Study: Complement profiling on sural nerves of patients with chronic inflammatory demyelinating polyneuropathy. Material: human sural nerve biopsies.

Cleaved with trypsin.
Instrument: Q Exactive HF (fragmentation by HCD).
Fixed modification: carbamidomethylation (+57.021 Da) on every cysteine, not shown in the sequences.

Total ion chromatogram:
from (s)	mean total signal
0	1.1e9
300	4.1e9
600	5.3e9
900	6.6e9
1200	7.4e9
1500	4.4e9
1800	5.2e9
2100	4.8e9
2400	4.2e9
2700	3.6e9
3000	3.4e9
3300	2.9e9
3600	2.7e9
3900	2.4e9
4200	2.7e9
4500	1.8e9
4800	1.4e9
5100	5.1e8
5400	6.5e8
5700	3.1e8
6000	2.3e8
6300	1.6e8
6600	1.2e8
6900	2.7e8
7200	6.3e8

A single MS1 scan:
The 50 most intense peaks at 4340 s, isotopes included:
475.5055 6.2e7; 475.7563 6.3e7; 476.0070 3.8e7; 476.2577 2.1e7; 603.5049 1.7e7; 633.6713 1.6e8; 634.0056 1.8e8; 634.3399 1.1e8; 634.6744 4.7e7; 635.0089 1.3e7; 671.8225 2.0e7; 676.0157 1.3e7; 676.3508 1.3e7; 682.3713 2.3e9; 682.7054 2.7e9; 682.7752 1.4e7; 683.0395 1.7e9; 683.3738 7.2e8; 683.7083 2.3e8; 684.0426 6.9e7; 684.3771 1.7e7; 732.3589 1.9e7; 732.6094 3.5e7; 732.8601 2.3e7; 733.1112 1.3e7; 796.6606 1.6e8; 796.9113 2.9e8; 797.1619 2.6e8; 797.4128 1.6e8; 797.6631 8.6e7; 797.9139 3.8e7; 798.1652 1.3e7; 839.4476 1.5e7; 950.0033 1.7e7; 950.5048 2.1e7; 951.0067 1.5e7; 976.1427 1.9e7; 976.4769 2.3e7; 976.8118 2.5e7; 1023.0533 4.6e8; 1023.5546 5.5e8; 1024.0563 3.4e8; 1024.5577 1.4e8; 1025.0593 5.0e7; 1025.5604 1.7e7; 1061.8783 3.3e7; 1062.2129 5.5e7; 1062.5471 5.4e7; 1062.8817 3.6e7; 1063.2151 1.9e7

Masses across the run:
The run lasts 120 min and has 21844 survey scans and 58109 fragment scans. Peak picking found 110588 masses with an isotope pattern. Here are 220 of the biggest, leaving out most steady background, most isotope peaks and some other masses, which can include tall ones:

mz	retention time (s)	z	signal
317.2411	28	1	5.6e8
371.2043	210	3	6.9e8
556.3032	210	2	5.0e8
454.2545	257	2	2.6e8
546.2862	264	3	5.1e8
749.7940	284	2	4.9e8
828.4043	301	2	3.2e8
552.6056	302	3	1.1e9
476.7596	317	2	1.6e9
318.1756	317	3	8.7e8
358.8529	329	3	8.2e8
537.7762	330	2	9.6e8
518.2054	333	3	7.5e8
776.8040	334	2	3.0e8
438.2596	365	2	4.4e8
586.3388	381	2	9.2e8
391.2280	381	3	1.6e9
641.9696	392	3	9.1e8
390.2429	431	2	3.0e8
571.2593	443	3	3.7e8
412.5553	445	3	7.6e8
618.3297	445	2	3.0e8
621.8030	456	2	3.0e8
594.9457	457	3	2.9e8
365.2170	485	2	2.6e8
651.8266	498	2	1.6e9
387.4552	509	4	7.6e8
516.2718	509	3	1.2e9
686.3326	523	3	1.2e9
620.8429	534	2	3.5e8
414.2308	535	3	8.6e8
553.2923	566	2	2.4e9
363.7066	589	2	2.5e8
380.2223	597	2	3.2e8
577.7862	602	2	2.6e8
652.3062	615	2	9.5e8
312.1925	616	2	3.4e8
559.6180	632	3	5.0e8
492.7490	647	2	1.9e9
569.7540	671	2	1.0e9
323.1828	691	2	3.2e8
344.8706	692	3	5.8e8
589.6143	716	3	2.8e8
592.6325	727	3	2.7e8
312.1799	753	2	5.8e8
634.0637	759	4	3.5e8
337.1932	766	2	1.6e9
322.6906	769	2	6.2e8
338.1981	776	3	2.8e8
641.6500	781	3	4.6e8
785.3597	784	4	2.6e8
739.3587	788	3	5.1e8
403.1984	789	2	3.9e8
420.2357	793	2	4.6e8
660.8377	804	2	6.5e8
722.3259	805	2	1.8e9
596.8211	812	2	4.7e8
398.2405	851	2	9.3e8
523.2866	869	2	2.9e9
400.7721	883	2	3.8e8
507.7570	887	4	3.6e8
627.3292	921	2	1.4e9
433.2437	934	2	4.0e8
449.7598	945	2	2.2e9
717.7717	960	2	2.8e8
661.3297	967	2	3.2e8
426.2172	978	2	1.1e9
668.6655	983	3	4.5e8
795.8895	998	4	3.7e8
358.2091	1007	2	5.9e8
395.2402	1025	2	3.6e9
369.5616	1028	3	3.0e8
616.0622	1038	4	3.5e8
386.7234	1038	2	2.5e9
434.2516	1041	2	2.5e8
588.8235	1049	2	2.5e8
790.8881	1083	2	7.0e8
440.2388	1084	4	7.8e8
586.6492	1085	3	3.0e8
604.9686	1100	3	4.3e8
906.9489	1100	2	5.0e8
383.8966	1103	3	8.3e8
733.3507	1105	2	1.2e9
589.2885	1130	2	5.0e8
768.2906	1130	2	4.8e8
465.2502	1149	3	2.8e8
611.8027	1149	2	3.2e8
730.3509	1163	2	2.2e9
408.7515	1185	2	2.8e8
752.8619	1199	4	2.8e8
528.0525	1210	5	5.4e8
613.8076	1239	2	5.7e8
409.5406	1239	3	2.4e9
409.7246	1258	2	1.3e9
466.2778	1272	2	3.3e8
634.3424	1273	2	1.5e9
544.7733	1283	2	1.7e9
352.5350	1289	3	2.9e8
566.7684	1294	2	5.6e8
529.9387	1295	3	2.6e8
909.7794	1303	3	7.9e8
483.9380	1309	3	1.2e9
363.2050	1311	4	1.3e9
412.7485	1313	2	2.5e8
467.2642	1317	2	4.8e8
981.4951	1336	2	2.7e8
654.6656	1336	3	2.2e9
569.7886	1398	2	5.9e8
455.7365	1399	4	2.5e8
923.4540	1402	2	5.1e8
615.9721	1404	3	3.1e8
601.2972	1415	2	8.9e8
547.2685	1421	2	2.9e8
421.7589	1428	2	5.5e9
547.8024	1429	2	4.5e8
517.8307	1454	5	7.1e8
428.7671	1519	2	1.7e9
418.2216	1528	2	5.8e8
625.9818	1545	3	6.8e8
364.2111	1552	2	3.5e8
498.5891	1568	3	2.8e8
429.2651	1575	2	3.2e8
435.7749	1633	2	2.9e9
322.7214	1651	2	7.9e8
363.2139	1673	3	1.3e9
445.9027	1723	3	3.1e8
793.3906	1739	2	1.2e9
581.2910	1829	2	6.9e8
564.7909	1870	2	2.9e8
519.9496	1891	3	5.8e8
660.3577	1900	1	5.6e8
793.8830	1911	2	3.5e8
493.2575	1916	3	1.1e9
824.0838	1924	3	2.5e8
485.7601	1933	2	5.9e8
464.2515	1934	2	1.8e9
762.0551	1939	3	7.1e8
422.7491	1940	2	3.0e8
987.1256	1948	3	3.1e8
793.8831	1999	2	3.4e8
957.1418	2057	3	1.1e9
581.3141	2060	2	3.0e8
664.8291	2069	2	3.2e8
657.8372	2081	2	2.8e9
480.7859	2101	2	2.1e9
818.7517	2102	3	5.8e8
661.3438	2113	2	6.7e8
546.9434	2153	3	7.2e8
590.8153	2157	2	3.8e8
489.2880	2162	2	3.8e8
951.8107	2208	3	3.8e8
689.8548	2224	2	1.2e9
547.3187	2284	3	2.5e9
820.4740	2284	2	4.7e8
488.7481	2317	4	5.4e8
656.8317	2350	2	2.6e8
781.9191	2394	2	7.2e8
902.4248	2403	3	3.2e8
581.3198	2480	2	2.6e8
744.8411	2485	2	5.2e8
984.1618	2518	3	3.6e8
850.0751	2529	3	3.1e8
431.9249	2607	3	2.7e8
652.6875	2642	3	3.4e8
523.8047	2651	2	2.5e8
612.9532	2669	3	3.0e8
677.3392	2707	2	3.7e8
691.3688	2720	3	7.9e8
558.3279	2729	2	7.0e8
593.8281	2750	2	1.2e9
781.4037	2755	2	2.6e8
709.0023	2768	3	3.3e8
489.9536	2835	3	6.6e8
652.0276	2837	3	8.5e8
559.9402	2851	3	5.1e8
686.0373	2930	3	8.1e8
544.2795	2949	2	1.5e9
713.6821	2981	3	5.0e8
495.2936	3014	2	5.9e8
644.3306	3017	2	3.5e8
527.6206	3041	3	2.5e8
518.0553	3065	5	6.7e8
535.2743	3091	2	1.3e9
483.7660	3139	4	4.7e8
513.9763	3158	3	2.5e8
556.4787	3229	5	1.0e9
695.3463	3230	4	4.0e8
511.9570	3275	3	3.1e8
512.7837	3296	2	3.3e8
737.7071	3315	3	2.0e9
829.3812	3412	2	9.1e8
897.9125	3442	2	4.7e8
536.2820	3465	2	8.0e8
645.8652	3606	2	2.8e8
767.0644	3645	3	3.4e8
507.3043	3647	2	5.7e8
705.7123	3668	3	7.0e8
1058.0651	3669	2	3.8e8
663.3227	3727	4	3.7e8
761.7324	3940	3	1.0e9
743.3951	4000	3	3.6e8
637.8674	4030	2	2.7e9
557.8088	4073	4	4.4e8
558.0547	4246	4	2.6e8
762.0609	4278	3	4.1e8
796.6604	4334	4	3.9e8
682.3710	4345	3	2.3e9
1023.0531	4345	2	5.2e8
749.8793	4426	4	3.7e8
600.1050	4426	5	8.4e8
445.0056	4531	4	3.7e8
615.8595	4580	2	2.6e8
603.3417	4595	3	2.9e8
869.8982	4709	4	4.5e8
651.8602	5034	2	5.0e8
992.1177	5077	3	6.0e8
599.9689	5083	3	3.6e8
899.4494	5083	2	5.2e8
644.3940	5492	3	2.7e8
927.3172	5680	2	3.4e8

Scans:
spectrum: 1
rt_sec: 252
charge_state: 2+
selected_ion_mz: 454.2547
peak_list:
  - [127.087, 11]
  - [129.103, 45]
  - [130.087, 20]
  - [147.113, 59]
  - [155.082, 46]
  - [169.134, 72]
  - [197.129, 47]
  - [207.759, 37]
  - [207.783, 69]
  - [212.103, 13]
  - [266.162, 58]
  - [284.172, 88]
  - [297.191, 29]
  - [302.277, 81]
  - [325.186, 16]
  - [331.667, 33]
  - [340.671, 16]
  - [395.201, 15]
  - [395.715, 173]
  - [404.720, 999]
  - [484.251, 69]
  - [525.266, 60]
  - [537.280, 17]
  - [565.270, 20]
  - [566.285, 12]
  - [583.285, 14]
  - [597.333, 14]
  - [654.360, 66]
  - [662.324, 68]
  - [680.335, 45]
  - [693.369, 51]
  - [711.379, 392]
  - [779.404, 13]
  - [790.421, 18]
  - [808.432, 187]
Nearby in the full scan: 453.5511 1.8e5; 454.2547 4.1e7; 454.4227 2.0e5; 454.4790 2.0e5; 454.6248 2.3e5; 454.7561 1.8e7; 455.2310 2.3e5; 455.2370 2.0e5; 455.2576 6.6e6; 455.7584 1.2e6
Annotated peaks:
int(PG-CO)	127.087
y1-H2O	129.103
y1-NH3	130.087
y1	147.113
int(PG)	155.082
a2	169.134
b2	197.129
int(PGG)	212.103
y2-H2O	266.162
y2	284.172
int(PGGL)	325.186
y3-H2O	395.201
y8-H2O^2	395.715
y8^2	404.720
y4	484.251
int(PGGLAE)	525.266
y5	597.333
y6	654.360
y7-H2O	693.369
y7	711.379
y8-H2O	790.421
y8	808.432
Candidate: VPGGLAEHK, probability 0.99
Source protein: Decorin (DCN, P07585)

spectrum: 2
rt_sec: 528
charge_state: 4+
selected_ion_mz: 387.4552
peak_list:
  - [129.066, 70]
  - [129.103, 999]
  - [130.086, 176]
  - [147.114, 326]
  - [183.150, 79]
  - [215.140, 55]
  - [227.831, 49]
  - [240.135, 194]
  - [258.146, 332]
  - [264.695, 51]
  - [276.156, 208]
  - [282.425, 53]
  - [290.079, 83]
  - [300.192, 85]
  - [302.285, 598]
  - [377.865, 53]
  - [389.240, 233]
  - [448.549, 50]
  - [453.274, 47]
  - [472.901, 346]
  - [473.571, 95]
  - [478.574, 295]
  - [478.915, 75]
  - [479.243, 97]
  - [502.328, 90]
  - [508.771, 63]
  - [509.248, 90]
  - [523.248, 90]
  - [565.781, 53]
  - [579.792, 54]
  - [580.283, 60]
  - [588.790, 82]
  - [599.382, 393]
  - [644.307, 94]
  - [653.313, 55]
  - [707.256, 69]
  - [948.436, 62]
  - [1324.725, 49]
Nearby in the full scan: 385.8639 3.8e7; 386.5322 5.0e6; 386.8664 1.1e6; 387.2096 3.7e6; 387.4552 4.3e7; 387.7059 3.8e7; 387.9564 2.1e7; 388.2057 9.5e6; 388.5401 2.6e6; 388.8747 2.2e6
Annotated peaks:
y1-H2O	129.103
y1-NH3	130.086
y1	147.114
y2-H2O	258.146
y2	276.156
int(EC)	290.079
y5^2	300.192
y3	389.240
int(PLLE)	453.274
y11^3	478.574
y4	502.328
y8^2	508.771
b8^2	523.248
b9^2	579.792
y9-NH3^2	580.283
y9^2	588.790
y5	599.382
y10-H2O^2	644.307
y10^2	653.313
b7	948.436
Candidate: LKECCEKPLLEK, probability 0.99
Source protein: Albumin (ALB, P02768)

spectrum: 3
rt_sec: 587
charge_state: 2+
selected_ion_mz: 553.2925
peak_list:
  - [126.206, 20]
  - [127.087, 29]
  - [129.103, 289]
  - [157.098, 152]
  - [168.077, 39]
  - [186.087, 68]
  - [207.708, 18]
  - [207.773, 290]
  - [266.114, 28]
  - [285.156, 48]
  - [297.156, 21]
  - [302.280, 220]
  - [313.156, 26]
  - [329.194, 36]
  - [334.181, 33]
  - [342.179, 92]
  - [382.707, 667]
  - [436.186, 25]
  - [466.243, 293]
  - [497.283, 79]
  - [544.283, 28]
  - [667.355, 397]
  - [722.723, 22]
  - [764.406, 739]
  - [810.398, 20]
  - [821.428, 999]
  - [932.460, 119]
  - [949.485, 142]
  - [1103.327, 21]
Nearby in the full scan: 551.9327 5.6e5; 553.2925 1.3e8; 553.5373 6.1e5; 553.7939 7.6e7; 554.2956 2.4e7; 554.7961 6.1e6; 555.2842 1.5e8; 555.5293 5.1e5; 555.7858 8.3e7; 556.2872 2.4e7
Annotated peaks:
a2	129.103
b2	157.098
b3	285.156
y7-H2O^2	466.243
precursor-H2O^2	544.283
y6	821.428
y7-NH3	932.460
y7	949.485
Candidate: GVQWM(ox)ELVK, probability 0.80 / something unlisted, probability 0.20
Source protein: Sodium-dependent phosphate transporter 2 (SLC20A2, Q08357), if the peptide is right

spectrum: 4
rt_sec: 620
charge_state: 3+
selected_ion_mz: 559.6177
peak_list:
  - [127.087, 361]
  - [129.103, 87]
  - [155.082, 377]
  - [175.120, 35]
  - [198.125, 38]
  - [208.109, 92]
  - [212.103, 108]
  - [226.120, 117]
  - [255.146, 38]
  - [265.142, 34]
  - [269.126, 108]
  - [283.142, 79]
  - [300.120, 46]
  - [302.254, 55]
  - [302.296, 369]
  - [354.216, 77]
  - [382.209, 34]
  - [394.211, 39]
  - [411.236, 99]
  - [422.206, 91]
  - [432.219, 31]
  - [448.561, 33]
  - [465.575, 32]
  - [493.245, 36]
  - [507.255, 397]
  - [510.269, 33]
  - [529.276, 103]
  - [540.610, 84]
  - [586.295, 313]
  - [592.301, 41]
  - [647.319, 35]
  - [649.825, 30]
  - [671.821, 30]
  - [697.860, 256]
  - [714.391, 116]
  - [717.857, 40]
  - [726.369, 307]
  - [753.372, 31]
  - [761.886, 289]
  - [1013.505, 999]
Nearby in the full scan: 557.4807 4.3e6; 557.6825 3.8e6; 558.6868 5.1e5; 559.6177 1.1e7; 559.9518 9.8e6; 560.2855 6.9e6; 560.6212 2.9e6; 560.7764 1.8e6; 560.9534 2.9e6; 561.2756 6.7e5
Annotated peaks:
a2	127.087
b2	155.082
y1	175.120
a3	198.125
b3-H2O	208.109
int(PN)	212.103
b3	226.120
a4	255.146
y5^2	265.142
int(GPN)	269.126
b4	283.142
int(P(ox)GE)	300.120
int(KGPA)	354.216
int(PNGI)	382.209
y4	432.219
y10^2	507.255
y5	529.276
y17^3	540.610
y6	586.295
y12^2	592.301
b8-NH3	647.319
b15-H2O^2	649.825
y14^2	697.860
y7	714.391
y15-NH3^2	717.857
y15^2	726.369
y16-NH3^2	753.372
y16^2	761.886
y10	1013.505
Candidate: GPAGPNGIP(ox)GEKGPAGER, probability 0.70 / something unlisted, probability 0.30
Source protein: Collagen alpha-1(III) chain (COL3A1, P02461), if the peptide is right

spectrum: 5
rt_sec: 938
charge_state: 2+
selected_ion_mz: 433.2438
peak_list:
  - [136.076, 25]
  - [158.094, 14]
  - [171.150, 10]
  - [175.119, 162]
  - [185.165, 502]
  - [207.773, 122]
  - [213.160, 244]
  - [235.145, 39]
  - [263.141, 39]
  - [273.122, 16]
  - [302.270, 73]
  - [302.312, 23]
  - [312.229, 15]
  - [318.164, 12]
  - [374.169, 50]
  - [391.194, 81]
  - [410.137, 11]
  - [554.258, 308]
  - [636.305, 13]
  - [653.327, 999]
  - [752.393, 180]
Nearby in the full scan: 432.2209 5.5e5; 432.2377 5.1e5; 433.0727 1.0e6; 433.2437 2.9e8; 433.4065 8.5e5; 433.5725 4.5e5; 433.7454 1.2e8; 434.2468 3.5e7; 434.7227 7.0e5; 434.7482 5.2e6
Annotated peaks:
Imm-Y	136.076
y1-NH3	158.094
y1	175.119
a2	185.165
b2	213.160
b3	312.229
y5-H2O^2	318.164
y4	554.258
y5-NH3	636.305
y5	653.327
Candidate: VLVESYR, probability 0.85 / something unlisted, probability 0.15
Source protein: Nucleoredoxin (NXN, Q6DKJ4)

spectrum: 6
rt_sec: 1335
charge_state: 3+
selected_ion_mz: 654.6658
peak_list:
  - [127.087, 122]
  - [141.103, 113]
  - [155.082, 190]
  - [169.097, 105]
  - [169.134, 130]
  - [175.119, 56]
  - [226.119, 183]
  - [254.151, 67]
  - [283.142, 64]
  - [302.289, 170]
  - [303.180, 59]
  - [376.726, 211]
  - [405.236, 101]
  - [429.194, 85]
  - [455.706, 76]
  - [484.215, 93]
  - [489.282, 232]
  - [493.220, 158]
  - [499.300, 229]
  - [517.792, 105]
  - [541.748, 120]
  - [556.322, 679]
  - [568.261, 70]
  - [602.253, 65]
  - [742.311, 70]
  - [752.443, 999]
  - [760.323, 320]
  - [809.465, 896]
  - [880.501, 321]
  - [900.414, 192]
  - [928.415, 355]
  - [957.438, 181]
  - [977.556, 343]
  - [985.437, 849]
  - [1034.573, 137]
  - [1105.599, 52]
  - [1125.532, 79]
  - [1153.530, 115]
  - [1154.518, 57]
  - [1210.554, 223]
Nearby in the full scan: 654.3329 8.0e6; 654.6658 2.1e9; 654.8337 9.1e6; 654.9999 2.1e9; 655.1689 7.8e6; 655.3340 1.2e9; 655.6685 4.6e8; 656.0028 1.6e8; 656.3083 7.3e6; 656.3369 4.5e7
Annotated peaks:
int(GP-CO)	127.087
int(PA-CO)	141.103
int(GP)	155.082
int(PA)	169.097
y1	175.119
int(GPA)	226.119
int(GPV)	254.151
int(GPAG)	283.142
y3	303.180
y8^2	376.726
y9^2	405.236
b9^2	429.194
b10-H2O^2	455.706
b11-H2O^2	484.215
y11^2	489.282
b11^2	493.220
y5	499.300
y12^2	517.792
b12^2	541.748
y6	556.322
b13-H2O^2	568.261
b6	602.253
b8-H2O	742.311
y8	752.443
b8	760.323
y9	809.465
y10	880.501
a10	900.414
b10	928.415
a11	957.438
y11	977.556
b11	985.437
y12	1034.573
a13	1125.532
b13	1153.530
b14	1210.554
Candidate: SGDRGETGPAGPAGPVGPVGAR, probability 0.99
Source protein: Collagen alpha-1(I) chain (COL1A1, P02452)

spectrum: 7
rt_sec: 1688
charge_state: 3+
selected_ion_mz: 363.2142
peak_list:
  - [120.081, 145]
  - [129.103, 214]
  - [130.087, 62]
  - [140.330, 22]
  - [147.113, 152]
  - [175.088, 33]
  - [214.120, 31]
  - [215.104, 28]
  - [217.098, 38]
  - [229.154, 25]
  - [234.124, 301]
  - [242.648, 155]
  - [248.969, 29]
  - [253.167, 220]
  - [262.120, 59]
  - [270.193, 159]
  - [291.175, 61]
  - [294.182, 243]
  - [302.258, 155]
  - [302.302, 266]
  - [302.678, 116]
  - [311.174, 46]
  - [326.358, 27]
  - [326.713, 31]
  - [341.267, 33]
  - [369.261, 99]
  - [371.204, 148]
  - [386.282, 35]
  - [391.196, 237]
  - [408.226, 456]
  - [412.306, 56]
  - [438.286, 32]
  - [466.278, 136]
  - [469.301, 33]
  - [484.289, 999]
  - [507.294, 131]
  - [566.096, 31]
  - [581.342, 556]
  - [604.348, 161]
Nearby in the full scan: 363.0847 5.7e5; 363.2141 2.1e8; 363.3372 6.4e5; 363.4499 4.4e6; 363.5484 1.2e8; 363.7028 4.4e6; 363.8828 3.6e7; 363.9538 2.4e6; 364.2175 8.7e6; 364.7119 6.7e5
Annotated peaks:
Imm-F	120.081
y1-H2O	129.103
y1-NH3	130.087
y1	147.113
int(VN)	214.120
int(VD)	215.104
int(NF-CO)	234.124
b4^2	242.648
b2-NH3	253.167
int(NF)	262.120
b2	270.193
b5^2	291.175
y2	294.182
y5^2	302.678
int(PVN)	311.174
a3	341.267
b3	369.261
int(RVD)	371.204
y3-NH3	391.196
y3	408.226
b4-H2O	466.278
b4	484.289
y4	507.294
b5	581.342
y5	604.348
Candidate: LRVDPVNFK, probability 0.99
Source protein: Hemoglobin subunit alpha (HBA1, P69905) (or a close relative)

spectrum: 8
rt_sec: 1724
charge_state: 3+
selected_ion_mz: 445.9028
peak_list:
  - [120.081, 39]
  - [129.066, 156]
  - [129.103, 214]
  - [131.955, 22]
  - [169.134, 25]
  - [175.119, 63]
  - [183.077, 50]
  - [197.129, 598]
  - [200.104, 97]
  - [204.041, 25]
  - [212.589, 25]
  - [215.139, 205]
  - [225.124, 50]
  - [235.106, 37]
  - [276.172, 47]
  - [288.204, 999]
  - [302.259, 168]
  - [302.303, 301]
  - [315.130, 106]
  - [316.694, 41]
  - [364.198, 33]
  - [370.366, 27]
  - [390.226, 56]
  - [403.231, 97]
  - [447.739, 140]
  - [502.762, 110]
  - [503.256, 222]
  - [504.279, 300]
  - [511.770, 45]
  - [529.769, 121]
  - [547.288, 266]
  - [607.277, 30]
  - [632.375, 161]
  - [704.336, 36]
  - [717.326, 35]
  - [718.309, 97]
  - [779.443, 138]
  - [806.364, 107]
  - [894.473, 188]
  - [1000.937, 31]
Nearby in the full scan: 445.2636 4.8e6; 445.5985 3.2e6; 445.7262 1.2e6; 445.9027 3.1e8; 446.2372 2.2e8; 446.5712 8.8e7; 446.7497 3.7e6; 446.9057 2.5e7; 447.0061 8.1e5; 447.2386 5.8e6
Annotated peaks:
Imm-F	120.081
y1	175.119
int(AQ)	200.104
a2	215.139
b2-H2O	225.124
int(FK)	276.172
y2	288.204
int(AQD)	315.130
y5^2	316.694
y6^2	390.226
y3	403.231
y7^2	447.739
y8-H2O^2	502.762
y8-NH3^2	503.256
y4	504.279
y8^2	511.770
y9^2	547.288
y5	632.375
b6	704.336
y6	779.443
y7	894.473
Candidate: EIAQDFKTDLR, probability 0.99
Source protein: Histone H3.3 (H3-3A, P84243) (or a close relative)

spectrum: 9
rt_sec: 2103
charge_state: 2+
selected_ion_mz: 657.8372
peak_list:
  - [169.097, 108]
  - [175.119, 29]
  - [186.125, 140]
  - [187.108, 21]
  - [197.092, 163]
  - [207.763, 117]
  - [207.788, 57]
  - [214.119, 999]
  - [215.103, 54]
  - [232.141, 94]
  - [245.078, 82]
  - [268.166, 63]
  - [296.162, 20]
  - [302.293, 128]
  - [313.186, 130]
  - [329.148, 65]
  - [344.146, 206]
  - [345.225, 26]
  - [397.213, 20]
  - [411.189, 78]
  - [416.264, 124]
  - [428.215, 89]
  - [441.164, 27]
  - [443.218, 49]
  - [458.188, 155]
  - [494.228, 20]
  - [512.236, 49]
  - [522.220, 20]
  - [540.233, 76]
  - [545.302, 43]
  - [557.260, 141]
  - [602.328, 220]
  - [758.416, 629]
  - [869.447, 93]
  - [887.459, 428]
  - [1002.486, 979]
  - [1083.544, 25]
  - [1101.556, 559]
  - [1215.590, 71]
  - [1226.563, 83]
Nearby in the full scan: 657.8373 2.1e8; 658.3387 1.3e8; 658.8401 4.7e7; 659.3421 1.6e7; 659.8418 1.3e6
Annotated peaks:
y1	175.119
a2	186.125
int(VD-CO)	187.108
b2-NH3	197.092
b2	214.119
int(VD)	215.103
y2	232.141
int(DE)	245.078
b3-NH3	296.162
b3	313.186
int(NVD)	329.148
int(VDE)	344.146
y3	345.225
b4-NH3	411.189
y4	416.264
b4	428.215
int(VDEV)	443.218
int(NVDE)	458.188
b5-NH3	540.233
y5	545.302
b5	557.260
y6	602.328
y8	758.416
y9-H2O	869.447
y9	887.459
y10	1002.486
b11	1083.544
y11	1101.556
y12	1215.590
Candidate: VNVDEVGGEALGR, probability 0.99
Source protein: Hemoglobin subunit beta (HBB, P68871) (or a close relative)

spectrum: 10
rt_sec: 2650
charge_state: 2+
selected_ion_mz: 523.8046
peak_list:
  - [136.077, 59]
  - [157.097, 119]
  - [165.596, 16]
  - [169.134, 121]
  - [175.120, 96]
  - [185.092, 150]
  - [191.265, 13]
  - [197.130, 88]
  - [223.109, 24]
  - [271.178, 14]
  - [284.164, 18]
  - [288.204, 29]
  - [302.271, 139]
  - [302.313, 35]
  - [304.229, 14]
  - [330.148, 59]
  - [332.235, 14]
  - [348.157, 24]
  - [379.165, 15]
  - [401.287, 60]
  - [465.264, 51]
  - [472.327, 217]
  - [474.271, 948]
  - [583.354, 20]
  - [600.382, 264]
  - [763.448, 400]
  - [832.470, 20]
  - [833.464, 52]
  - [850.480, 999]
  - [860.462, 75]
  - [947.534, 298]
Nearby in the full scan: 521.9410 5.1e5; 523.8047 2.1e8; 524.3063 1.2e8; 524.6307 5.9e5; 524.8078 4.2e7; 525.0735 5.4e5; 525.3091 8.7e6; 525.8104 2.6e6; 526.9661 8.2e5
Annotated peaks:
Imm-Y	136.077
int(PS-CO)	157.097
a2	169.134
y1	175.120
int(PS)	185.092
b2	197.130
y2-NH3	271.178
b3	284.164
y2	288.204
int(PSY-H2O)	330.148
int(PSY)	348.157
int(SYQ)	379.165
y3	401.287
y8-H2O^2	465.264
y4	472.327
y8^2	474.271
y5-NH3	583.354
y5	600.382
y6	763.448
y7-H2O	832.470
y7-NH3	833.464
y7	850.480
y8	947.534
Candidate: VPSYQALLR, probability 0.99
Source protein: Collagen alpha-1(VI) chain (COL6A1, P12109)

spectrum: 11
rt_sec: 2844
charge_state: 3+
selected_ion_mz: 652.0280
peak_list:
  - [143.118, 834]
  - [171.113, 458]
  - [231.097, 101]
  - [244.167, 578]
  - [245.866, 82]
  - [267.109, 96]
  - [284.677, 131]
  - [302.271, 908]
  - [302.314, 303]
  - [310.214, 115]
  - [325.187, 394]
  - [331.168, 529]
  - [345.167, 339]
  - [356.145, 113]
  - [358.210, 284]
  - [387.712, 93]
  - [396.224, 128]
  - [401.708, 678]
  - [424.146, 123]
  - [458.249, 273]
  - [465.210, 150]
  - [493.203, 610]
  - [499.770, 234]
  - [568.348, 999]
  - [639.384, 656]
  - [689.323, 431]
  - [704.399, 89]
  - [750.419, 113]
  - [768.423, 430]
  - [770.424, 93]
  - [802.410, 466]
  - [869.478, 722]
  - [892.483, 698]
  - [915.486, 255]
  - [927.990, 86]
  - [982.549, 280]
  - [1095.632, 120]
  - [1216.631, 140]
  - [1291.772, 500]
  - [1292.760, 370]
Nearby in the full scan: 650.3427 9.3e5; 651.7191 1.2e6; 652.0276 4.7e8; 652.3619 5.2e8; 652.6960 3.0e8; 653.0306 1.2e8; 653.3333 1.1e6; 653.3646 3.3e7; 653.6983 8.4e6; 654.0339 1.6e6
Annotated peaks:
a2	143.118
b2	171.113
int(TE)	231.097
y2	244.167
int(EH)	267.109
y5^2	284.677
int(PVL)	310.214
int(PLN)	325.187
int(PEE)	356.145
y3	358.210
int(APLN)	396.224
int(PEEH)	493.203
y5	568.348
y6	639.384
int(PEEHPV)	689.323
y7-H2O	750.419
y7	768.423
y14-H2O^2	770.424
y8	869.478
y16^2	892.483
y17^2	927.990
y9	982.549
y10	1095.632
y12	1291.772
Candidate: VAPEEHPVLLTEAPLNPK, probability 0.90 / VAPDEHPILLTEAPLNPK, probability 0.10
The evidence is split between these peptides.
Source protein: Actin, cytoplasmic 2 (ACTG1, P63261) (or a close relative)

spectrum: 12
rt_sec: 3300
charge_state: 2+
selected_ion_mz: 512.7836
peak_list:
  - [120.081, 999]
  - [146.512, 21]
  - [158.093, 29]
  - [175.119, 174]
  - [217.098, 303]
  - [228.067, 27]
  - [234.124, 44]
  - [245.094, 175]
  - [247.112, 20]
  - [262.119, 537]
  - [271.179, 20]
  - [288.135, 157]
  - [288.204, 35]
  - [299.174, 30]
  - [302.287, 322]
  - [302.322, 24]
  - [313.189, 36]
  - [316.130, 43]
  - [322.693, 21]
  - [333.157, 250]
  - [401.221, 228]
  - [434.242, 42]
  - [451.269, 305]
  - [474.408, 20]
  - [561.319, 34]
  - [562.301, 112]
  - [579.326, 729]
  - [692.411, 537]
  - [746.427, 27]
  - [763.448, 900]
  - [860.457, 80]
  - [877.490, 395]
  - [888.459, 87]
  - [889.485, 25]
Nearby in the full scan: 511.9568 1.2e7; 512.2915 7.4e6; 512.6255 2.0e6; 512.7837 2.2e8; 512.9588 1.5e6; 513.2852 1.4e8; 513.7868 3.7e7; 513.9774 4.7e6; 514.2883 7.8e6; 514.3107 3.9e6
Annotated peaks:
Imm-F	120.081
y1-NH3	158.093
y1	175.119
a2	234.124
b2-NH3	245.094
b2	262.119
y2-NH3	271.179
y2	288.204
int(NAL)	299.174
int(ALQ)	313.189
b3-NH3	316.130
b3	333.157
y3-NH3	434.242
y3	451.269
y4-H2O	561.319
y4-NH3	562.301
y4	579.326
y5	692.411
y6-NH3	746.427
y6	763.448
y7-NH3	860.457
y7	877.490
Candidate: FNALQYLR, probability 0.99
Source protein: Lumican (LUM, P51884)

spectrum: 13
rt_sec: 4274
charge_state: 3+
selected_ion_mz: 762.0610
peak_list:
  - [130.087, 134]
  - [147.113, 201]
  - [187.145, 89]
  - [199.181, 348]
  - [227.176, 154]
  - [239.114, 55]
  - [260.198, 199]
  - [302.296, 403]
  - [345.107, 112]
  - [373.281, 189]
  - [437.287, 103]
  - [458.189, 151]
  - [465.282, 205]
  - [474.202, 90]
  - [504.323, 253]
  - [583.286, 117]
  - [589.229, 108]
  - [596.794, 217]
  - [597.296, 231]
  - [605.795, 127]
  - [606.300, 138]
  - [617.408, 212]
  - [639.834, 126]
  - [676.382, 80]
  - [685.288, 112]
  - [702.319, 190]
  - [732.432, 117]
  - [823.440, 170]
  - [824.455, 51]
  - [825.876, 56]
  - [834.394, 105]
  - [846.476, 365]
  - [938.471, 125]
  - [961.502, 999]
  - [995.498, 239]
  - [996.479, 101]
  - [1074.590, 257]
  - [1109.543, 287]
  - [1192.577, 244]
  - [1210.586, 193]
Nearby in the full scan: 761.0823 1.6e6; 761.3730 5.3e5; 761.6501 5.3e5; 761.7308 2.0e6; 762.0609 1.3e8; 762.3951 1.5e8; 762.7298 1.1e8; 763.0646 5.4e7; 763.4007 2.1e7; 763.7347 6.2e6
Annotated peaks:
y1-NH3	130.087
y1	147.113
y3^2	187.145
a2	199.181
b2	227.176
int(TH)	239.114
y2	260.198
int(DND)	345.107
y3	373.281
a4	437.287
int(LDND)	458.189
b4	465.282
int(PNFN(deam))	474.202
y4	504.323
b11-H2O^2	596.794
b11-H2O^2 iso1	597.296
b11^2	605.795
b11^2 iso1	606.300
y5	617.408
b6	676.382
y6	732.432
b7	823.440
b15-NH3^2	825.876
b15^2	834.394
y7	846.476
b8	938.471
y8	961.502
b9	995.498
y9	1074.590
b10	1109.543
b11-H2O	1192.577
b11	1210.586
Candidate: IITHPNFN(deam)GNTLDNDIMLIK, probability 0.98
Source protein: Trypsin (P00761, Sus scrofa), a common contaminant

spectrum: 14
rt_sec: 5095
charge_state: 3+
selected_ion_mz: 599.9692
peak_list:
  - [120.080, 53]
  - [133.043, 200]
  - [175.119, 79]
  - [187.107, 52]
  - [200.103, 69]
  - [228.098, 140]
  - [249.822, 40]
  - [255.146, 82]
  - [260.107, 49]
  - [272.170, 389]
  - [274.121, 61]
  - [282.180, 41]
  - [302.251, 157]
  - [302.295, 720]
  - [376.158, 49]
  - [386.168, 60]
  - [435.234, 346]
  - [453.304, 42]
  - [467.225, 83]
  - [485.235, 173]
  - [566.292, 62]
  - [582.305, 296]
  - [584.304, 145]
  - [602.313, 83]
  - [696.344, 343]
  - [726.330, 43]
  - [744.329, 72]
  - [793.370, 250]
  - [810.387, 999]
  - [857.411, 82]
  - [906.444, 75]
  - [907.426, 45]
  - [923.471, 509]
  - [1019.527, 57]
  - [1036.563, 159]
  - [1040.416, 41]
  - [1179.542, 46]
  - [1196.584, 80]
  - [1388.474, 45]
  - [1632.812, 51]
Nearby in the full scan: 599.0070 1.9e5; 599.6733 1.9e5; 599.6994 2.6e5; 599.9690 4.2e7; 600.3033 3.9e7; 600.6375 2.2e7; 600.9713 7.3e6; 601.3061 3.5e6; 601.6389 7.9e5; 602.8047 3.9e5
Annotated peaks:
Imm-F	120.080
Imm-C(cam)	133.043
y1	175.119
int(SV)	187.107
b3-H2O	228.098
y2-NH3	255.146
int(VC)	260.107
y2	272.170
int(CL)	274.121
int(NNF)	376.158
b5-H2O	386.168
y3	435.234
b6-H2O	485.235
y4	582.305
b7-H2O	584.304
b7	602.313
y5	696.344
b8-H2O	744.329
y6-NH3	793.370
y6	810.387
b9-H2O	857.411
y7-NH3	906.444
y7	923.471
y8-NH3	1019.527
y8	1036.563
y9	1196.584
Candidate: SGTASVVCLLNNFYPR, probability 0.99
Source protein: Immunoglobulin kappa light chain (P0DOX7) (or a close relative)

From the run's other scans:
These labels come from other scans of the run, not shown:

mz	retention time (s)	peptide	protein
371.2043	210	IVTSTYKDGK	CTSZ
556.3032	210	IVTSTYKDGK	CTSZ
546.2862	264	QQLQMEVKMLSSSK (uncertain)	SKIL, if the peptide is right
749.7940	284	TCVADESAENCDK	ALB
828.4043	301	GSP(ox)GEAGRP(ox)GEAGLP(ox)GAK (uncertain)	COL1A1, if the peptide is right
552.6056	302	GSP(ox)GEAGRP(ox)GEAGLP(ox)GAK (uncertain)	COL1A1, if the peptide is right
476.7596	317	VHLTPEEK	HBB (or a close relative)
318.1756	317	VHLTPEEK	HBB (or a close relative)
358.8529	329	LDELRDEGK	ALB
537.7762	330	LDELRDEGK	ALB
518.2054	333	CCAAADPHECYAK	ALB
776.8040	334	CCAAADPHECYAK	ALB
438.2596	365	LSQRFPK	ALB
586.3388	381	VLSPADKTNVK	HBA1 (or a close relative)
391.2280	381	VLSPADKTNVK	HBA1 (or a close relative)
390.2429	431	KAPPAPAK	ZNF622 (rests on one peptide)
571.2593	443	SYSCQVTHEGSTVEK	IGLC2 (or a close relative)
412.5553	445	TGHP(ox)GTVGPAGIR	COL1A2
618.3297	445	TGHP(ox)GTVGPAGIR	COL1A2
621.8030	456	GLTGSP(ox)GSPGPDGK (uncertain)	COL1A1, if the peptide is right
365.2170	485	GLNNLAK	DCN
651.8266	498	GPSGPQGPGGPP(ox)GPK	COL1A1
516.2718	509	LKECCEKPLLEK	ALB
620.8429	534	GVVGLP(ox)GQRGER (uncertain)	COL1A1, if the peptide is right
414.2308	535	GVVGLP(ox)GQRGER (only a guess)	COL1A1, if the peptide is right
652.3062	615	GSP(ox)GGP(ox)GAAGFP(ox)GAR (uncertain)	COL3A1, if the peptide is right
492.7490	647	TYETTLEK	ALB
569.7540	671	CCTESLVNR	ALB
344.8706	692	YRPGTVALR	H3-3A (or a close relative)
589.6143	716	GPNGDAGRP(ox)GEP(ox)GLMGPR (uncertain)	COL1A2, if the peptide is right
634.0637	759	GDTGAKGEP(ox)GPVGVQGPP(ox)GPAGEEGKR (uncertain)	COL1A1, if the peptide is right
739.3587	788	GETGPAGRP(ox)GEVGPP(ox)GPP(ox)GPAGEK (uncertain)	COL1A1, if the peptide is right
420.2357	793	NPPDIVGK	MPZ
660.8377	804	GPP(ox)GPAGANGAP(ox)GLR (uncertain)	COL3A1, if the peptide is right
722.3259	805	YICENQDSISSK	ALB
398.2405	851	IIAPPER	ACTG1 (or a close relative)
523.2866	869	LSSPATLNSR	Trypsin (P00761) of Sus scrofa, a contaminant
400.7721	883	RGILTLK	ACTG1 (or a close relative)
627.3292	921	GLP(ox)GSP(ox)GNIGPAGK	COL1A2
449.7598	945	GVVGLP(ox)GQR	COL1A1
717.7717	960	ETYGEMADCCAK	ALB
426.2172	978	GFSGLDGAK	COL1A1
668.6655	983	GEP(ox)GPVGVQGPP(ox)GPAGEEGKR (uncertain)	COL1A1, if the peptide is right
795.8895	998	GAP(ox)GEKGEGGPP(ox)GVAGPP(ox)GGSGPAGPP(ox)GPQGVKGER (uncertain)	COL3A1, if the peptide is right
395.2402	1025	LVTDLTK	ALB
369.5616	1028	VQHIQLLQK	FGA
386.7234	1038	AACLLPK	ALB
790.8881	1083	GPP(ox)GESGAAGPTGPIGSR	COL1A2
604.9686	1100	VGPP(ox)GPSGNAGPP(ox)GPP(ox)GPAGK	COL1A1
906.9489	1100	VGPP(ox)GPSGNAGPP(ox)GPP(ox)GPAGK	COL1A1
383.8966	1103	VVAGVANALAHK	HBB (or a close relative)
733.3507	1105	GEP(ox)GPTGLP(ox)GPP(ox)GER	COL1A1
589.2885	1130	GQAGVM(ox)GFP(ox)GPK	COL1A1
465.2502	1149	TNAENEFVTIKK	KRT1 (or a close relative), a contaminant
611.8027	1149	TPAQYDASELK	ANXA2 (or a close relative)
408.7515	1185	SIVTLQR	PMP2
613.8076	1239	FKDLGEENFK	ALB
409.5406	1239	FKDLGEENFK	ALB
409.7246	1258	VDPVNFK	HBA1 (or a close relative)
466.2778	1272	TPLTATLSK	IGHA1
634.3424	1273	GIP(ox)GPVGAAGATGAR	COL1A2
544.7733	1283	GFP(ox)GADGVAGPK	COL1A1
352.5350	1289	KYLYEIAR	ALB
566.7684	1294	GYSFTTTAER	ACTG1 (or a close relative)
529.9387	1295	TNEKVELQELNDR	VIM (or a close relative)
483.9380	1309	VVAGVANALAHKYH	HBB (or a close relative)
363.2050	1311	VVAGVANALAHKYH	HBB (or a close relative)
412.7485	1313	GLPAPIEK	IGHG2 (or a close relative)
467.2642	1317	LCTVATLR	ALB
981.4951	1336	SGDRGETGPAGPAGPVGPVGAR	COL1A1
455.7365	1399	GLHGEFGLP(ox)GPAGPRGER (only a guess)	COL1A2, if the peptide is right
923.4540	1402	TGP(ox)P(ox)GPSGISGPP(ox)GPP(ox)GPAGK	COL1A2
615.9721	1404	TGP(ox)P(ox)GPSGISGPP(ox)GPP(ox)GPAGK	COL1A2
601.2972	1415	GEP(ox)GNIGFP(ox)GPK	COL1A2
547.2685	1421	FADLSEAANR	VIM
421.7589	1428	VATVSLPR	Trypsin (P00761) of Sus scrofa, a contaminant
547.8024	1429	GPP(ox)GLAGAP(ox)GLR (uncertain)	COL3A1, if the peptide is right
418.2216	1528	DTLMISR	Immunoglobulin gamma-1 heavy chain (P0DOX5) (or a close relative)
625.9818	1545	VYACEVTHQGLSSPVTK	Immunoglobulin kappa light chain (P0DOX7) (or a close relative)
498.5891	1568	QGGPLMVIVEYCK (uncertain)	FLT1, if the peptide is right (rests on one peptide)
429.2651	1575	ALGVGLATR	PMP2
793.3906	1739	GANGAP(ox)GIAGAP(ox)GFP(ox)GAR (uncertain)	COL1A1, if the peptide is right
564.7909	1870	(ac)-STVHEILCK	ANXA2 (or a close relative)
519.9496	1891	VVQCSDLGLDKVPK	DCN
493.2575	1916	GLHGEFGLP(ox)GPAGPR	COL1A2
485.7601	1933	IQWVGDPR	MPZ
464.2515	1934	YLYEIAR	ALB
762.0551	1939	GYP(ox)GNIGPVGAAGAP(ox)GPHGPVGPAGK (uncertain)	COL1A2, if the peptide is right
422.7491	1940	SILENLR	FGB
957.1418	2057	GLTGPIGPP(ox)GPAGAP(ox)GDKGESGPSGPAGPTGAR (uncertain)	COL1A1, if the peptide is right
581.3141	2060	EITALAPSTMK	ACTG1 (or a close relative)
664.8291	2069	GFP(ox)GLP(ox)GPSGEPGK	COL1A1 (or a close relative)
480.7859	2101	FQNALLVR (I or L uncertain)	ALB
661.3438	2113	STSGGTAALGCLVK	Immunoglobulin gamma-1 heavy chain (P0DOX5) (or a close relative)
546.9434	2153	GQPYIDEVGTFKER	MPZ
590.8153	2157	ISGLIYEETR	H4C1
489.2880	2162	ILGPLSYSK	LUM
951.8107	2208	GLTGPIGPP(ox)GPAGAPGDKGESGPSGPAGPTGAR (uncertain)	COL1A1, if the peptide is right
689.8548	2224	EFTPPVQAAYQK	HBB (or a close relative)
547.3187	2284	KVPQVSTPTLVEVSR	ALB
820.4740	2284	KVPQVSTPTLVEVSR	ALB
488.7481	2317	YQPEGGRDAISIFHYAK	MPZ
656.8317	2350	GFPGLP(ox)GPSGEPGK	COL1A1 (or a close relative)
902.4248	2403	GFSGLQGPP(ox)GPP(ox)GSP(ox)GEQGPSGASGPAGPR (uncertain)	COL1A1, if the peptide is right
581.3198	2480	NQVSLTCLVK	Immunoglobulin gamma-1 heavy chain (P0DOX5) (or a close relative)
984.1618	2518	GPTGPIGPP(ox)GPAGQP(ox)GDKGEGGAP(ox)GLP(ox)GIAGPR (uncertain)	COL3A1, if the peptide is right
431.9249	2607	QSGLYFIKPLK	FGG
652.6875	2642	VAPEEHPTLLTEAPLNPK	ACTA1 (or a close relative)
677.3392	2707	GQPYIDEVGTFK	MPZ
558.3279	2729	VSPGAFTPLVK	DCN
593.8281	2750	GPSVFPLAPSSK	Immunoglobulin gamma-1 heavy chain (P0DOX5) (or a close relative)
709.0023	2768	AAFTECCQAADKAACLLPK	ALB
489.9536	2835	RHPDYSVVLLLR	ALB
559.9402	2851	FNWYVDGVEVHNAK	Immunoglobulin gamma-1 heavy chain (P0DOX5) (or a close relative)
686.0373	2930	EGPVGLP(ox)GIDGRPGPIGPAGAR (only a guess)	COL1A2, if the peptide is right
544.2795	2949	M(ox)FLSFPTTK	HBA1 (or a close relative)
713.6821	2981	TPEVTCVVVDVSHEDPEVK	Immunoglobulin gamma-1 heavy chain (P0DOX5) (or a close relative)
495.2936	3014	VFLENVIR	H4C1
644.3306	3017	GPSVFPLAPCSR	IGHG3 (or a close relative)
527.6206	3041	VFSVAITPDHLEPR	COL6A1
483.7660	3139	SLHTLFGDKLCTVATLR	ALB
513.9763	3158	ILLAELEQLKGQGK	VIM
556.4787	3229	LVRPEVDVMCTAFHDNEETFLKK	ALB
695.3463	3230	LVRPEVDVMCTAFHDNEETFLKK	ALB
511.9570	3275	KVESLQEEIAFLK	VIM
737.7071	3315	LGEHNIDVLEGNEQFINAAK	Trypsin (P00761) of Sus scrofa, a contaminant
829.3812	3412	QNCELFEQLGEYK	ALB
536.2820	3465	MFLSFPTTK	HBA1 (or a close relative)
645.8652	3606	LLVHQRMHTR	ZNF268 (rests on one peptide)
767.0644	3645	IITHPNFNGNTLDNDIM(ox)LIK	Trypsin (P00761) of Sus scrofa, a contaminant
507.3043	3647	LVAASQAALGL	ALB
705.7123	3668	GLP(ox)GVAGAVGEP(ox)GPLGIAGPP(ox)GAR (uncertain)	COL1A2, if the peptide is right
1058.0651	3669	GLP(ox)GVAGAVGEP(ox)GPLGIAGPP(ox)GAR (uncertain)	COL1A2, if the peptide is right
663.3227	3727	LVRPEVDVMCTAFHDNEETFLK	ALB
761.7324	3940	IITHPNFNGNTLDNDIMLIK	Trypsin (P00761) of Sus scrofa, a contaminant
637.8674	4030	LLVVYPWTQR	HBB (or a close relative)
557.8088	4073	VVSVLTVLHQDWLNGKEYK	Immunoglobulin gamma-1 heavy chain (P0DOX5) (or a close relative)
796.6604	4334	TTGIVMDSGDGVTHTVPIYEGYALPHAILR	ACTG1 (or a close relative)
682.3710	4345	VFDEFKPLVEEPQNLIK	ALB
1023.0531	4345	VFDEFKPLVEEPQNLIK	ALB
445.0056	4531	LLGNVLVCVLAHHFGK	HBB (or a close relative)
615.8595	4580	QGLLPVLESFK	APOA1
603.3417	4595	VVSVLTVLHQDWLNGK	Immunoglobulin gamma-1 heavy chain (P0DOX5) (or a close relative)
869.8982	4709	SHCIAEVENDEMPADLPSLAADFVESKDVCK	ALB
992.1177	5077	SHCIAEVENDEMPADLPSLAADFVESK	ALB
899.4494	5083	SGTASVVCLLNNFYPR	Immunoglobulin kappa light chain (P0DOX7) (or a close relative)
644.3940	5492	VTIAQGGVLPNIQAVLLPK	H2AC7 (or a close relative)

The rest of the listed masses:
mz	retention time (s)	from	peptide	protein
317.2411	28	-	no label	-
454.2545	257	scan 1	VPGGLAEHK	DCN
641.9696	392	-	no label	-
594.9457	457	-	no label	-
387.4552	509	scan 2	LKECCEKPLLEK	ALB
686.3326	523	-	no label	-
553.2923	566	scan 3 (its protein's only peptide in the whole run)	GVQWM(ox)ELVK (uncertain)	SLC20A2, if the peptide is right (rests on one peptide)
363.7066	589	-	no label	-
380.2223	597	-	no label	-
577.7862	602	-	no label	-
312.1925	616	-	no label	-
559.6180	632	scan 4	GPAGPNGIP(ox)GEKGPAGER (uncertain)	COL3A1, if the peptide is right
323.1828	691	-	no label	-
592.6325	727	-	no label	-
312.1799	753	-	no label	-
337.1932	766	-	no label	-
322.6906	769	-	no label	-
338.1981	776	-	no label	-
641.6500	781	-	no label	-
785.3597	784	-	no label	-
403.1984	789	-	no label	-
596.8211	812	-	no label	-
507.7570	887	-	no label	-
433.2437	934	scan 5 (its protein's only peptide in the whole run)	VLVESYR	NXN (rests on one peptide)
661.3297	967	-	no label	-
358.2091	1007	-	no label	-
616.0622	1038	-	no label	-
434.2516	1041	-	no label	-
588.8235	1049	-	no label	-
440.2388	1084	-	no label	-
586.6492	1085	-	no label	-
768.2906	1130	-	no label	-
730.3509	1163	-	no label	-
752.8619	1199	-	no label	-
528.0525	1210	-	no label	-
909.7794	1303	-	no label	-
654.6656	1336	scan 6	SGDRGETGPAGPAGPVGPVGAR	COL1A1
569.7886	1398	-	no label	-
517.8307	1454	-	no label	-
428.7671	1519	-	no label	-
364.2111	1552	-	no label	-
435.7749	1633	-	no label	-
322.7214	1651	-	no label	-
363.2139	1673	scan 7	LRVDPVNFK	HBA1 (or a close relative)
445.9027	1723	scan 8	EIAQDFKTDLR	H3-3A (or a close relative)
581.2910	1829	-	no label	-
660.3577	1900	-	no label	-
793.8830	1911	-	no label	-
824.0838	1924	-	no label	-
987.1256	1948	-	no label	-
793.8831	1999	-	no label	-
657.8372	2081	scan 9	VNVDEVGGEALGR	HBB (or a close relative)
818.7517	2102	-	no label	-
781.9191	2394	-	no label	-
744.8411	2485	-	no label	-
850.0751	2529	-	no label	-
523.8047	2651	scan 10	VPSYQALLR	COL6A1
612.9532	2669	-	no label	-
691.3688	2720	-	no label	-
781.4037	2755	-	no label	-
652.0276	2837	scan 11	VAPEEHPVLLTEAPLNPK	ACTG1 (or a close relative)
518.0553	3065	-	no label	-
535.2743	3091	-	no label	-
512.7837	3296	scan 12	FNALQYLR	LUM
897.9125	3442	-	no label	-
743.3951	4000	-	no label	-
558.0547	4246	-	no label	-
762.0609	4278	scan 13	IITHPNFN(deam)GNTLDNDIMLIK	Trypsin (P00761) of Sus scrofa, a contaminant
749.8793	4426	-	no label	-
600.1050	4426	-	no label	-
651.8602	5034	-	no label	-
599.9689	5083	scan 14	SGTASVVCLLNNFYPR	Immunoglobulin kappa light chain (P0DOX7) (or a close relative)
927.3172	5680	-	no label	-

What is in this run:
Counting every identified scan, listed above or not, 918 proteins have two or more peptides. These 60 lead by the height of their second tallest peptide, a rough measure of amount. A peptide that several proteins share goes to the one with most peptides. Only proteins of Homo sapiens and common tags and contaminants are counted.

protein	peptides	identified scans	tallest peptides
Trypsin (P00761, Sus scrofa), a common contaminant	9	241	5.5e9 2.9e9 2.0e9
Albumin (ALB, P02768)	90	1661	3.6e9 2.7e9 2.5e9
Hemoglobin subunit beta (HBB, P68871)	24	1077	2.8e9 2.7e9 2.3e9
Collagen alpha-1(I) chain (COL1A1, P02452)	63	633	2.2e9 2.2e9 1.7e9
Hemoglobin subunit alpha (HBA1, P69905)	18	525	3.2e9 1.8e9 1.6e9
Collagen alpha-2(I) chain (COL1A2, P08123)	52	341	1.5e9 1.4e9 1.1e9
Immunoglobulin gamma-1 heavy chain (P0DOX5)	31	263	1.6e9 1.2e9 6.7e8
Actin, cytoplasmic 2 (ACTG1, P63261)	34	552	1.1e9 1.0e9 9.3e8
Collagen alpha-1(III) chain (COL3A1, P02461)	60	375	9.5e8 6.5e8 5.0e8
Myelin protein P0 (MPZ, P25189)	18	207	7.2e8 5.9e8 5.4e8
Histone H4 (H4C1, P62805)	13	164	8.7e8 5.9e8 3.8e8
Decorin (DCN, P07585)	32	257	7.0e8 5.8e8 2.6e8
Histone H3.3 (H3-3A, P84243)	6	53	6.7e8 5.8e8 3.1e8
Immunoglobulin kappa light chain (P0DOX7)	11	138	6.8e8 5.2e8 2.1e8
Lumican (LUM, P51884)	21	192	4.3e8 3.8e8 3.3e8
Vimentin (VIM, P08670)	63	410	3.1e8 2.9e8 2.6e8
Annexin A2 (ANXA2, P07355)	38	187	3.2e8 2.9e8 2.1e8
Keratin, type II cytoskeletal 1 (KRT1, P04264), a common contaminant	40	178	3.2e8 2.8e8 2.3e8
Myelin P2 protein (PMP2, P02689)	14	79	3.2e8 2.8e8 2.0e8
Histone H2A type 1-D (H2AC7, P20671) (or a close relative)	8	53	7.6e8 2.7e8 9.8e7
Collagen alpha-1(VI) chain (COL6A1, P12109)	41	187	2.5e8 2.5e8 2.1e8
Fibrinogen gamma chain (FGG, P02679)	30	189	2.7e8 2.4e8 1.7e8
Actin, alpha skeletal muscle (ACTA1, P68133) (or a close relative)	13	77	3.4e8 2.4e8 1.2e8
Fibrinogen beta chain (FGB, P02675)	40	172	3.0e8 2.2e8 1.7e8
Histone H2B type 1-C/E/F/G/I (H2BC4, P62807) (or a close relative)	6	129	8.8e8 2.2e8 1.7e8
Collagen alpha-3(VI) chain (COL6A3, P12111)	154	674	2.0e8 2.0e8 1.9e8
Mimecan (OGN, P20774)	19	87	2.1e8 2.0e8 2.0e8
Apolipoprotein A-I (APOA1, P02647)	30	209	2.6e8 1.9e8 1.8e8
Haptoglobin (HP, P00738)	26	196	1.9e8 1.9e8 1.7e8
Keratin, type I cytoskeletal 10 (KRT10, P13645), a common contaminant	30	77	2.1e8 1.8e8 1.3e8
Fibrinogen alpha chain (FGA, P02671)	47	212	3.0e8 1.7e8 1.5e8
Immunoglobulin heavy constant gamma 3 (IGHG3, P01860)	10	132	3.5e8 1.7e8 5.9e7
Biglycan (BGN, P21810)	23	100	2.0e8 1.6e8 1.6e8
Alpha-1-antitrypsin (SERPINA1, P01009)	34	209	2.2e8 1.5e8 1.2e8
Prolargin (PRELP, P51888)	19	141	1.9e8 1.5e8 1.1e8
Collagen alpha-2(VI) chain (COL6A2, P12110)	34	128	1.5e8 1.5e8 1.4e8
Asporin (ASPN, Q9BXN1)	28	111	1.7e8 1.5e8 1.2e8
Myelin basic protein (MBP, P02686)	12	80	2.1e8 1.5e8 1.3e8
Serotransferrin (TF, P02787)	56	265	1.5e8 1.4e8 1.2e8
Keratin, type I cytoskeletal 9 (KRT9, P35527), a common contaminant	27	123	2.1e8 1.3e8 1.2e8
Glyceraldehyde-3-phosphate dehydrogenase (GAPDH, P04406)	22	99	1.6e8 1.3e8 1.0e8
Immunoglobulin lambda constant 2 (IGLC2, P0DOY2) (or a close relative)	7	71	3.7e8 1.3e8 6.7e7
Galectin-1 (LGALS1, P09382)	8	45	1.6e8 1.3e8 1.2e8
Tubulin alpha-1A chain (TUBA1A, Q71U36) (or a close relative)	24	128	1.7e8 1.2e8 9.7e7
Immunoglobulin heavy constant gamma 2 (IGHG2, P01859)	9	56	2.5e8 1.2e8 5.6e7
Fibrillin-1 (FBN1, P35555)	79	242	1.2e8 1.1e8 1.1e8
Immunoglobulin heavy constant alpha 1 (IGHA1, P01876)	18	78	3.3e8 1.1e8 9.9e7
Collagen alpha-2(IV) chain (COL4A2, P08572)	20	63	1.3e8 9.6e7 6.6e7
Collagen alpha-1(IV) chain (COL4A1, P02462)	14	49	1.3e8 9.5e7 7.0e7
Peptidyl-prolyl cis-trans isomerase A (PPIA, P62937)	9	46	1.1e8 9.0e7 4.2e7
Hemoglobin subunit delta (HBD, P02042)	9	61	2.2e8 8.9e7 3.1e7
Histone H1.4 (H1-4, P10412)	9	34	6.1e8 8.9e7 7.8e7
Alpha-2-macroglobulin (A2M, P01023)	66	196	1.1e8 8.3e7 6.9e7
Prelamin-A/C (LMNA, P02545)	48	121	1.1e8 7.8e7 7.0e7
Keratin, type II cytoskeletal 2 epidermal (KRT2, P35908), a common contaminant	23	54	1.1e8 7.5e7 5.1e7
Tubulin beta-4B chain (TUBB4B, P68371)	29	197	1.2e8 7.1e7 6.6e7
Elongation factor 1-alpha 1 (EEF1A1, P68104) (or a close relative)	20	50	1.2e8 6.9e7 4.8e7
Carbonic anhydrase 1 (CA1, P00915)	11	39	1.1e8 6.9e7 6.2e7
Peroxiredoxin-2 (PRDX2, P32119)	13	34	1.1e8 6.9e7 5.6e7
Transgelin (TAGLN, Q01995)	21	80	8.1e7 6.7e7 4.6e7